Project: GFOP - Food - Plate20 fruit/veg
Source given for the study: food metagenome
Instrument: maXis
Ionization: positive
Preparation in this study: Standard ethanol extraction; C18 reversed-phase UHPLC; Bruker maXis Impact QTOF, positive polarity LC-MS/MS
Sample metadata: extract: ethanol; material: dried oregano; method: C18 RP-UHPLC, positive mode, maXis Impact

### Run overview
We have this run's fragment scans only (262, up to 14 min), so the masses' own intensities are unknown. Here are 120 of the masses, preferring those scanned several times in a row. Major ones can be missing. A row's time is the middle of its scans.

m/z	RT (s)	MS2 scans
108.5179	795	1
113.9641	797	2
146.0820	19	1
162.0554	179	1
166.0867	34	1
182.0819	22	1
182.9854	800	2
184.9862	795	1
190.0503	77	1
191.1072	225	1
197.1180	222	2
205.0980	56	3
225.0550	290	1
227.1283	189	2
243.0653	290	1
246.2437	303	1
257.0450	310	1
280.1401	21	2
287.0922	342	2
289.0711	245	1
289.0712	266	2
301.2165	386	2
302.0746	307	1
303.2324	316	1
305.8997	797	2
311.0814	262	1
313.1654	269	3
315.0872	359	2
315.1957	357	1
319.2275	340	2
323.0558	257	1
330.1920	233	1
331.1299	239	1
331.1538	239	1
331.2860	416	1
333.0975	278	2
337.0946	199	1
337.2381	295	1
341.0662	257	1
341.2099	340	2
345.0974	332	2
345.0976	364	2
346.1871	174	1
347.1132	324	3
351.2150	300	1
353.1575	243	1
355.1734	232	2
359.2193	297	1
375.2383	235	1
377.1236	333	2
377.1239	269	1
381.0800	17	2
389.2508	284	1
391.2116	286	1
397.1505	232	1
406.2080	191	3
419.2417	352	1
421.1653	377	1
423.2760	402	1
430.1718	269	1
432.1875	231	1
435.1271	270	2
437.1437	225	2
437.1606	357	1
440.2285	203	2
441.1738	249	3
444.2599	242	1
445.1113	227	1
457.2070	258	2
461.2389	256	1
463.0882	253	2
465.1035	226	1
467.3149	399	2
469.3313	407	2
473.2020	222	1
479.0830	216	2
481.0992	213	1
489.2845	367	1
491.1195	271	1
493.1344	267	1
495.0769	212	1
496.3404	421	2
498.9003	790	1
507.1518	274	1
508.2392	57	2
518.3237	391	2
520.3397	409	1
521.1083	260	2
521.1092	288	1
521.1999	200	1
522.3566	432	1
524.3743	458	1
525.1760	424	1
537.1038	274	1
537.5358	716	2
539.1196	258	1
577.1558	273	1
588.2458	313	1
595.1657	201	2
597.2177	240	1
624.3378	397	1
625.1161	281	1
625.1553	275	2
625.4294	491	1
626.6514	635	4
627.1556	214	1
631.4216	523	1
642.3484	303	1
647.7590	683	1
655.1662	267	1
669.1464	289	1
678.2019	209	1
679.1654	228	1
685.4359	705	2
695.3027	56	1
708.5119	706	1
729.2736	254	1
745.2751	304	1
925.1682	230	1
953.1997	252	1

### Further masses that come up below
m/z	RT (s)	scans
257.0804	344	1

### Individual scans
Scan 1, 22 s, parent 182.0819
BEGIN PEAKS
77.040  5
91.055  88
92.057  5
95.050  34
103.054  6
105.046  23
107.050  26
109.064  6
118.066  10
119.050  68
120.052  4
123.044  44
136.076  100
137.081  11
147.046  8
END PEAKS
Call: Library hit: Tyrosine; C9H11NO3; [M+H]+; NC(Cc1ccc(O)cc1)C(=O)O. (Carboxylic acids and derivatives).
Peak formulas, by exact mass:
77.040 = C6H5+ phenyl
91.055 = C7H7+ benzyl/tropylium
95.050 = C6H7O+ from *c1ccc(O)cc1
103.054 = C8H7+ loss of CH5NO3
107.050 = C7H7O+ hydroxybenzyl
118.066 = C8H8N+ loss of CH2O2 + H2O
119.050 = C8H7O+ loss of CH5NO2
123.044 = C7H7O2+ loss of C2H5NO
136.076 = C8H10NO+ tyrosine immonium

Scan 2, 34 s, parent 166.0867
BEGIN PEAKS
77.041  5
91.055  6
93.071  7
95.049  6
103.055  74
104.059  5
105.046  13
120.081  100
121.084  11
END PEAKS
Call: Putatively Phenylalanine (C9H11NO2, [M+H]+): NC(Cc1ccccc1)C(=O)O. (Carboxylic acids and derivatives).
Peak formulas, by exact mass:
91.055 = C7H7+ benzyl/tropylium
93.071 = C7H9+ from *Cc1ccccc1
95.049 = C6H7O+ loss of C3H5NO
103.055 = C8H7+ loss of CH5NO2
120.081 = C8H10N+ phenylalanine immonium

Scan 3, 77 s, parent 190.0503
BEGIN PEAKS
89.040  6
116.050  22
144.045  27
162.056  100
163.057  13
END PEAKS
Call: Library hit: Kynurenic acid; C10H7NO3; [M+H]+; O=C(O)c1cc(=O)c2ccccc2[nH]1. The isomer 1-oxo-1,2-dihydroisoquinoline-3-carboxylic acid (O=C(O)c1cc2ccccc2c(=O)[nH]1) fits about as well. Class: Organoheterocyclic compounds > Quinolines and derivatives.
Peak formulas, by exact mass:
116.050 = C8H6N+ loss of C2H2O3
144.045 = C9H6NO+ loss of CH2O2
162.056 = C9H8NO2+ loss of CO

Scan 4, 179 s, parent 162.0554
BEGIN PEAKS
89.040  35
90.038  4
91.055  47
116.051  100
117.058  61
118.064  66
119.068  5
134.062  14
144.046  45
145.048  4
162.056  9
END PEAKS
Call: Neutral formula C9H7NO2 ([M+H]+); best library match Indole-3-carboxylic acid, SMILES O=C(O)c1c[nH]c2ccccc12. Belongs to Organoheterocyclic compounds > Indoles and derivatives.
Peak formulas, by exact mass:
91.055 = C7H7+ loss of C2HNO2
116.051 = C8H6N+ loss of CH2O2
117.058 = C8H7N+•
144.046 = C9H6NO+ loss of H2O
162.056 = precursor

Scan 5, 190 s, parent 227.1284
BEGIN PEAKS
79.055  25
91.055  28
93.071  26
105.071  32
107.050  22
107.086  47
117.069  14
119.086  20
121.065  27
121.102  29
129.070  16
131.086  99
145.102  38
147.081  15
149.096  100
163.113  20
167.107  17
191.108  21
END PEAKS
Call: [M+H]+ of 12-hydroxyjasmonic acid (C12H18O4); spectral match. O=C(O)CC1CCC(=O)C1CC=CCCO. Compound class: Fatty Acyls.
Peak formulas, by exact mass:
79.055 = C6H7+
91.055 = C7H7+
93.071 = C7H9+
105.071 = C8H9+
107.050 = C7H7O+
107.086 = C8H11+
117.069 = C9H9+
119.086 = C9H11+
121.065 = C8H9O+
121.102 = C9H13+
129.070 = C10H9+
131.086 = C10H11+
145.102 = C11H13+
147.081 = C10H11O+
149.096 = C10H13O+ loss of C2H6O3
163.113 = C11H15O+ loss of CH2O2 + H2O
167.107 = C10H15O2+ from *C1CCC(=O)C1CC=CCCO
191.108 = C12H15O2+ loss of 2 H2O

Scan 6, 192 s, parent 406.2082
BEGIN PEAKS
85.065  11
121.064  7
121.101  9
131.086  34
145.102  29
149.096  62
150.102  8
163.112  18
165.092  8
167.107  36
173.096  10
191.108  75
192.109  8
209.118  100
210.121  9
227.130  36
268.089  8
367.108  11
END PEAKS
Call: [M+NH4]+ of C18H28O9. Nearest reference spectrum 12:4+3O fatty acyl hexoside, C1(CC=CCCOC2OC(CO)C(O)C(O)C2O)C(=O)CCC1CC(=O)O; the fit is partial, so an isomer is as likely. (Lipids and lipid-like molecules > Fatty Acyls).
Peak formulas, by exact mass:
85.065 = C5H9O+
121.101 = C9H13+
131.086 = C10H11+
145.102 = C11H13+
149.096 = C10H13O+
163.112 = C11H15O+
165.092 = C10H13O2+
167.107 = C10H15O2+
191.108 = C12H15O2+
209.118 = C12H17O3+

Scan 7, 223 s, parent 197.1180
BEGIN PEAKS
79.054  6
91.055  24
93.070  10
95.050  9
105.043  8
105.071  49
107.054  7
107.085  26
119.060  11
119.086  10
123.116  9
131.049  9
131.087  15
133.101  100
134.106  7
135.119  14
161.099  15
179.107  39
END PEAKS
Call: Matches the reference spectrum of Loliolide. Formula C11H16O3, ion [M+H]+, structure CC1(C)CC(O)CC2(C)OC(=O)C=C12. Compound class: Organoheterocyclic compounds > Benzofurans.
Peak formulas, by exact mass:
79.054 = C6H7+
91.055 = C7H7+
93.070 = C7H9+
95.050 = C6H7O+
105.071 = C8H9+ loss of C3H8O3
107.085 = C8H11+ loss of C3H6O3
119.086 = C9H11+ loss of C2H6O3
131.049 = C9H7O+
133.101 = C10H13+ loss of CH2O2 + H2O
179.107 = C11H15O2+ loss of H2O

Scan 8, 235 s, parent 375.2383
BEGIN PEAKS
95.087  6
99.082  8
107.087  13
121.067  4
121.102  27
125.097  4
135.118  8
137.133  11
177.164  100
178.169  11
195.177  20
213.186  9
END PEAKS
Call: Tentatively Tsangane L 3-glucoside, CC1=C(CCC(C)O)C(C)(C)CC(OC2OC(CO)C(O)C(O)C2O)C1 or a related isomer (C19H34O7, [M+H]+). (p = 0.65). Likely class: Prenol lipids.
Possible structures for C19H34O7 [M+H]+ (probability):
Tsangane L 3-glucoside, CC1=C(CCC(C)O)C(C)(C)CC(OC2OC(CO)C(O)C(O)C2O)C1 34%
CC1=C(CCC(C)OC2OC(CO)C(O)C(O)C2O)C(C)(C)CC(O)C1 12%
something else 54%
Peak formulas, by exact mass:
121.102 = C9H13+
125.097 = C8H13O+
135.118 = C10H15+
137.133 = C10H17+
177.164 = C13H21+
213.186 = C13H25O2+

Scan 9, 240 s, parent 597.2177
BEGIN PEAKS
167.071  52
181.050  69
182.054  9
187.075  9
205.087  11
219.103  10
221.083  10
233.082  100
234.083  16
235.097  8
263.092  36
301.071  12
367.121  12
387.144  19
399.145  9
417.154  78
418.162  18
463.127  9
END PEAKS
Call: Tentatively COc1cc(C(=O)C2COC(c3cc(OC)c(OC4OC(CO)C(O)C(O)C4O)c(OC)c3)C2CO)cc(OC)c1O or a related isomer (C28H36O14, [M+H]+). (p = 0.51). Likely class: Lignan glycosides.
Peak formulas, by exact mass:
167.071 = C9H11O3+
181.050 = C9H9O4+
187.075 = C12H11O2+
205.087 = C12H13O3+
219.103 = C13H15O3+
233.082 = C13H13O4+
235.097 = C13H15O4+
263.092 = C14H15O5+
301.071 = C16H13O6+
387.144 = C21H23O7+
399.145 = C22H23O7+
417.154 = C22H25O8+
418.162 = C22H26O8+•
463.127 = C22H23O11+

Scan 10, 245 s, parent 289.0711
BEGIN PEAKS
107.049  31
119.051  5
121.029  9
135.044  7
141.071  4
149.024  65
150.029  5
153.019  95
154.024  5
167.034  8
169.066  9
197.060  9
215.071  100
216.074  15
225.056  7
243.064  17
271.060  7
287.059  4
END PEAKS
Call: Neutral formula C15H12O6 ([M+H]+); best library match Dihydrokaempferol, SMILES O=C1c2c(O)cc(O)cc2OC(c2ccc(O)cc2)C1O. Class: Phenylpropanoids and polyketides > Flavonoids.
Peak formulas, by exact mass:
107.049 = C7H7O+
121.029 = C7H5O2+
135.044 = C8H7O2+
149.024 = C8H5O3+
153.019 = C7H5O4+
167.034 = C8H7O4+
169.066 = C12H9O+
197.060 = C13H9O2+ loss of C2H4O4
215.071 = C13H11O3+ loss of C2H2O3
225.056 = C14H9O3+ loss of CH2O2 + H2O
271.060 = C15H11O5+ loss of H2O

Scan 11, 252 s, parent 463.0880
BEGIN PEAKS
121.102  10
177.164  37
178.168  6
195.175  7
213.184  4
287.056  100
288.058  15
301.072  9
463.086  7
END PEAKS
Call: Likely Luteolin 7-glucuronide, O=C(O)C1OC(Oc2cc(O)c3c(=O)cc(-c4ccc(O)c(O)c4)oc3c2)C(O)C(O)C1O or a close isomer (C21H18O12, [M+H]+). (p = 0.76). Likely class: Flavonoids.
Peak formulas, by exact mass:
121.102 = C9H13+
287.056 = C15H11O6+
301.072 = C16H13O6+
463.086 = precursor

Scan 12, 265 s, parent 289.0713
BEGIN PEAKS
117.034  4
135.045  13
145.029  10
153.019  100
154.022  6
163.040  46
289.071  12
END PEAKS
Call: C15H12O6, seen as [M+H]+. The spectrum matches Eriodictyol, O=C1CC(c2ccc(O)c(O)c2)Oc2cc(O)cc(O)c21 (MSI level 2). The isomer O=C1c2cc(O)cc(O)c2OCC1c1ccc(O)c(O)c1 fits about as well. Class: Flavonoids.
Peak formulas, by exact mass:
117.034 = C8H5O+
135.045 = C8H7O2+
145.029 = C9H5O2+
153.019 = C7H5O4+
163.040 = C9H7O3+
289.071 = precursor

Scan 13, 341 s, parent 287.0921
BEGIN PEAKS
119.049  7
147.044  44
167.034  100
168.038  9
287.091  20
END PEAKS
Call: C16H14O5, seen as [M+H]+. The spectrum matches Sakuranetin, COc1cc(O)c2c(c1)OC(c1ccc(O)cc1)CC2=O (MSI level 2). Belongs to Phenylpropanoids and polyketides > Flavonoids.
Peak formulas, by exact mass:
119.049 = C8H7O+
147.044 = C9H7O2+
167.034 = C8H7O4+
287.091 = precursor

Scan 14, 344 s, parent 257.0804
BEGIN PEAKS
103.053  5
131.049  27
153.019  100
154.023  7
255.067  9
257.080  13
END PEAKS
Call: Tentatively Pinocembrin, O=C1CC(c2ccccc2)Oc2cc(O)cc(O)c21 (C15H12O4, [M+H]+). (p = 0.56).
Possible structures for C15H12O4 [M+H]+ (probability):
Pinocembrin, O=C1CC(c2ccccc2)Oc2cc(O)cc(O)c21 56%
Pinocembrin chalcone, O=C(C=Cc1ccccc1)c1c(O)cc(O)cc1O 14%
something else 30%
Peak formulas, by exact mass:
131.049 = C9H7O+
153.019 = C7H5O4+
257.080 = precursor

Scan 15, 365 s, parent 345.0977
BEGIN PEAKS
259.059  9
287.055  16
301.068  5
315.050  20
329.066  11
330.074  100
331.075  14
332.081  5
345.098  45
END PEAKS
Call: Likely Pachypodol, COc1cc(O)c2c(=O)c(OC)c(-c3ccc(O)c(OC)c3)oc2c1 or a close isomer (C18H16O7, [M+H]+). (p = 0.86). Likely class: Flavonoids.
Possible structures for C18H16O7 [M+H]+ (probability):
Pachypodol, COc1cc(O)c2c(=O)c(OC)c(-c3ccc(O)c(OC)c3)oc2c1 50%
Ayanin, COc1cc(O)c2c(=O)c(OC)c(-c3ccc(OC)c(O)c3)oc2c1 11%
something else 39%
Peak formulas, by exact mass:
287.055 = C15H11O6+ loss of C3H6O
315.050 = C16H11O7+ loss of C2H6
329.066 = C17H13O7+ loss of CH4
330.074 = C17H14O7+•
345.098 = precursor

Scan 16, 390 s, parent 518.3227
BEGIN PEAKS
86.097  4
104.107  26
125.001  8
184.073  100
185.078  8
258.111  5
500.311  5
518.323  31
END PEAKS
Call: [M+H]+ of LPC 18:3, C26H48NO7P (rule-based lipid annotation).
Peak formulas, by exact mass:
86.097 = C5H12N+
104.107 = C5H14NO+
125.001 = C2H6O4P+
184.073 = C5H15NO4P+
258.111 = C8H21NO6P+
518.323 = precursor

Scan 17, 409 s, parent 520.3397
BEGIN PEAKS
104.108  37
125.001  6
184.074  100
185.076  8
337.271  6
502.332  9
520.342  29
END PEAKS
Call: LPC 18:2, C26H50NO7P, [M+H]+; lysophosphatidylcholine by its class-specific fragments.
Peak formulas, by exact mass:
125.001 = C2H6O4P+
184.074 = C5H15NO4P+
502.332 = C26H49NO6P+ loss of H2O
520.342 = precursor

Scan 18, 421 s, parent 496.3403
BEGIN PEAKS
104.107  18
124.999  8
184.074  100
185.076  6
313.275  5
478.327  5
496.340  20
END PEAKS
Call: Level 3: LPC 16:0 | C24H50NO7P | [M+H]+.
Peak formulas, by exact mass:
104.107 = C5H14NO+
184.074 = C5H15NO4P+
313.275 = C19H37O3+

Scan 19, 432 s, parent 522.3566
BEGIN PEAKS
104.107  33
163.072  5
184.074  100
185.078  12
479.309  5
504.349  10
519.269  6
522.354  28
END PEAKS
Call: [M+H]+ of LPC 18:1, C26H52NO7P (rule-based lipid annotation).
Peak formulas, by exact mass:
104.107 = C5H14NO+
184.074 = C5H15NO4P+
504.349 = C26H51NO6P+ loss of H2O
522.354 = precursor

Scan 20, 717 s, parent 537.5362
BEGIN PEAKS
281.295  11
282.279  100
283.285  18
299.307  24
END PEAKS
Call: Tentatively N-[2-(hexadecanoylamino)ethyl]hexadecanamide, CCCCCCCCCCCCCCCC(=O)NCCNC(=O)CCCCCCCCCCCCCCC or a related isomer (C34H68N2O2, [M+H]+). (p = 0.68). Likely class: Fatty Acyls.
Peak formulas, by exact mass:
281.295 = C18H37N2+
282.279 = C18H36NO+
299.307 = C18H39N2O+

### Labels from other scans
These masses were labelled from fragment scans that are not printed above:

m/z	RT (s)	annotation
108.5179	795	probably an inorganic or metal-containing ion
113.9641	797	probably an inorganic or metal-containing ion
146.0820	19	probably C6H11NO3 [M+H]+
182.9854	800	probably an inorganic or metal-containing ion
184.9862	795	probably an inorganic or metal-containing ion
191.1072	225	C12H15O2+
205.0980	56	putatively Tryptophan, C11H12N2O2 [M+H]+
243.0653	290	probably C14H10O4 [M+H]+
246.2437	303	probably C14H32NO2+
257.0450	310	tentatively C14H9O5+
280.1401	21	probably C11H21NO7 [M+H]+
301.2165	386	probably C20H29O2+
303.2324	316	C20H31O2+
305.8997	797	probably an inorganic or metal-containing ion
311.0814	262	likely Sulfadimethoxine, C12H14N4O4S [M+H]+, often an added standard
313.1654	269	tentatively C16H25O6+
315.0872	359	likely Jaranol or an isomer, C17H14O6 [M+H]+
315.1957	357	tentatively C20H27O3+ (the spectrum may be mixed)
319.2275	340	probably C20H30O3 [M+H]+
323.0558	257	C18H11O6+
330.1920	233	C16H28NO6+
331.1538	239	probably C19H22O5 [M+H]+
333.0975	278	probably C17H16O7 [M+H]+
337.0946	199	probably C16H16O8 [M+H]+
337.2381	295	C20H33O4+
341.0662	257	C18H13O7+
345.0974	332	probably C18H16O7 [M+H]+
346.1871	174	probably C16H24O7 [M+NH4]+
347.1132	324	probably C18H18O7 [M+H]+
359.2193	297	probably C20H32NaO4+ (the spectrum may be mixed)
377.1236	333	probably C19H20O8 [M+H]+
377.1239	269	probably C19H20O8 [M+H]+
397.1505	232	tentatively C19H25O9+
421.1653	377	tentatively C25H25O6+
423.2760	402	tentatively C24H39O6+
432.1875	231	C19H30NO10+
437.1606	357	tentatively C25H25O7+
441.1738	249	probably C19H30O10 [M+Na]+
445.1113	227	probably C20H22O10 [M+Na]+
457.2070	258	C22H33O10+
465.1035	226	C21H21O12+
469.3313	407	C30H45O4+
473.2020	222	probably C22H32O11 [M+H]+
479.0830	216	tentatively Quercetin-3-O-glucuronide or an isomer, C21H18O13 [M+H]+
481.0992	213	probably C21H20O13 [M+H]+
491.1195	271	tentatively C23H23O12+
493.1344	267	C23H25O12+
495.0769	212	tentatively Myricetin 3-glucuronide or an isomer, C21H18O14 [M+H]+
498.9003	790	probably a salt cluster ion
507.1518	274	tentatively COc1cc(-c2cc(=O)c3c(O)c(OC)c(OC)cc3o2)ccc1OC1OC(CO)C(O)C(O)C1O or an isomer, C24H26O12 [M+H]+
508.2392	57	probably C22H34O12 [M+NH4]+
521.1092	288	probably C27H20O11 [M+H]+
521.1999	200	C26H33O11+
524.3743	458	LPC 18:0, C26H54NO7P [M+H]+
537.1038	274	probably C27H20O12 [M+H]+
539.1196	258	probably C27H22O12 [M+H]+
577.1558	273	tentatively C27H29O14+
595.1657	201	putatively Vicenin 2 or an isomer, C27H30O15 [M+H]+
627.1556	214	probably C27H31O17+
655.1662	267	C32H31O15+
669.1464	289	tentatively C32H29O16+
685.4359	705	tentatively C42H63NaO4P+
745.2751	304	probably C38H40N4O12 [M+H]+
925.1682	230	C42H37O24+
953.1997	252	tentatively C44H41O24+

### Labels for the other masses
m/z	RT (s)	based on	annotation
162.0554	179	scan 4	putatively Indole-3-carboxylic acid, C9H7NO2 [M+H]+
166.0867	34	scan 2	putatively Phenylalanine, C9H11NO2 [M+H]+
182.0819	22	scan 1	putatively Tyrosine, C9H11NO3 [M+H]+
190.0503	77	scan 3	putatively Kynurenic acid or an isomer, C10H7NO3 [M+H]+
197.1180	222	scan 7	putatively Loliolide, C11H16O3 [M+H]+
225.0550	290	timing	probably [M+H-H2O]+ of the molecule that gives 243.0653 (C14H10O4)
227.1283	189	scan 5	putatively 12-hydroxyjasmonic acid, C12H18O4 [M+H]+
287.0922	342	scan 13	putatively Sakuranetin, C16H14O5 [M+H]+
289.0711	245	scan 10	putatively Dihydrokaempferol, C15H12O6 [M+H]+
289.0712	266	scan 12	putatively Eriodictyol or an isomer, C15H12O6 [M+H]+
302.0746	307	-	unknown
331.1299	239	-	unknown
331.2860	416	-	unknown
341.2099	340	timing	probably [M+Na]+ of the molecule that gives 319.2275 (C20H30O3)
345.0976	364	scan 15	likely Pachypodol or an isomer, C18H16O7 [M+H]+
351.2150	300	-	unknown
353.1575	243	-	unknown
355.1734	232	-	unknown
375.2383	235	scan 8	tentatively Tsangane L 3-glucoside or an isomer, C19H34O7 [M+H]+
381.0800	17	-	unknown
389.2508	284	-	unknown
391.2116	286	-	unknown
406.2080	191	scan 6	tentatively 12:4+3O fatty acyl hexoside or an isomer, C18H28O9 [M+NH4]+
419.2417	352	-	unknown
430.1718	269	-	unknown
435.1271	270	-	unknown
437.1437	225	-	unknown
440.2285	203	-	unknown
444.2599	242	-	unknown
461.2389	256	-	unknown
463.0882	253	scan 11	likely Luteolin 7-glucuronide or an isomer, C21H18O12 [M+H]+
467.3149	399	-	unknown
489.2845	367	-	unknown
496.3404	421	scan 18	LPC 16:0, C24H50NO7P [M+H]+
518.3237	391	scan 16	LPC 18:3, C26H48NO7P [M+H]+
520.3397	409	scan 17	LPC 18:2, C26H50NO7P [M+H]+
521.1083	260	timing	probably [M+H-H2O]+ of the molecule that gives 539.1196 (C27H22O12)
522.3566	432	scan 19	LPC 18:1, C26H52NO7P [M+H]+
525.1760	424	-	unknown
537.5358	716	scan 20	tentatively N-[2-(hexadecanoylamino)ethyl]hexadecanamide or an isomer, C34H68N2O2 [M+H]+, usually a lab contaminant
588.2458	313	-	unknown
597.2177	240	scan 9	tentatively COc1cc(C(=O)C2COC(c3cc(OC)c(OC4OC(CO)C(O)C(O)C4O)c(OC)c3)C2CO)cc(OC)c1O or an isomer, C28H36O14 [M+H]+
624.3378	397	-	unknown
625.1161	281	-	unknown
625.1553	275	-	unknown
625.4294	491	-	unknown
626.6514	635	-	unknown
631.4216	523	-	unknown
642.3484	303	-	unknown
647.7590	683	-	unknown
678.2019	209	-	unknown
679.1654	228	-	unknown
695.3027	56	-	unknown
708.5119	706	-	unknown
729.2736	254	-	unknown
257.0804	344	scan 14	tentatively Pinocembrin, C15H12O4 [M+H]+

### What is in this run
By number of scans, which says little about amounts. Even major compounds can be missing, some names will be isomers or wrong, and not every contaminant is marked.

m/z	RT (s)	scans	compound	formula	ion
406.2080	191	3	tentatively 12:4+3O fatty acyl hexoside or an isomer	C18H28O9	[M+NH4]+
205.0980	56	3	putatively Tryptophan	C11H12N2O2	[M+H]+
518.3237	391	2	LPC 18:3	C26H48NO7P	[M+H]+
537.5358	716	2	tentatively N-[2-(hexadecanoylamino)ethyl]hexadecanamide or an isomer, usually a lab contaminant	C34H68N2O2	[M+H]+
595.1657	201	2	putatively Vicenin 2 or an isomer	C27H30O15	[M+H]+
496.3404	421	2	LPC 16:0	C24H50NO7P	[M+H]+
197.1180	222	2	putatively Loliolide	C11H16O3	[M+H]+
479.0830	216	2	tentatively Quercetin-3-O-glucuronide or an isomer	C21H18O13	[M+H]+
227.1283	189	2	putatively 12-hydroxyjasmonic acid	C12H18O4	[M+H]+
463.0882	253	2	likely Luteolin 7-glucuronide or an isomer	C21H18O12	[M+H]+
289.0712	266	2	putatively Eriodictyol or an isomer	C15H12O6	[M+H]+
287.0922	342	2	putatively Sakuranetin	C16H14O5	[M+H]+
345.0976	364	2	likely Pachypodol or an isomer	C18H16O7	[M+H]+
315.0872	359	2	likely Jaranol or an isomer	C17H14O6	[M+H]+
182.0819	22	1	putatively Tyrosine	C9H11NO3	[M+H]+
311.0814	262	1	likely Sulfadimethoxine, often an added standard	C12H14N4O4S	[M+H]+
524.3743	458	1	LPC 18:0	C26H54NO7P	[M+H]+
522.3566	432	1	LPC 18:1	C26H52NO7P	[M+H]+
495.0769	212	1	tentatively Myricetin 3-glucuronide or an isomer	C21H18O14	[M+H]+
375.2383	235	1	tentatively Tsangane L 3-glucoside or an isomer	C19H34O7	[M+H]+
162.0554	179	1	putatively Indole-3-carboxylic acid	C9H7NO2	[M+H]+
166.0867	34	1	putatively Phenylalanine	C9H11NO2	[M+H]+
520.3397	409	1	LPC 18:2	C26H50NO7P	[M+H]+
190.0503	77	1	putatively Kynurenic acid or an isomer	C10H7NO3	[M+H]+
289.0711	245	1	putatively Dihydrokaempferol	C15H12O6	[M+H]+
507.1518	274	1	tentatively COc1cc(-c2cc(=O)c3c(O)c(OC)c(OC)cc3o2)ccc1OC1OC(CO)C(O)C(O)C1O or an isomer	C24H26O12	[M+H]+
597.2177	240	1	tentatively COc1cc(C(=O)C2COC(c3cc(OC)c(OC4OC(CO)C(O)C(O)C4O)c(OC)c3)C2CO)cc(OC)c1O or an isomer	C28H36O14	[M+H]+
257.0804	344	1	tentatively Pinocembrin	C15H12O4	[M+H]+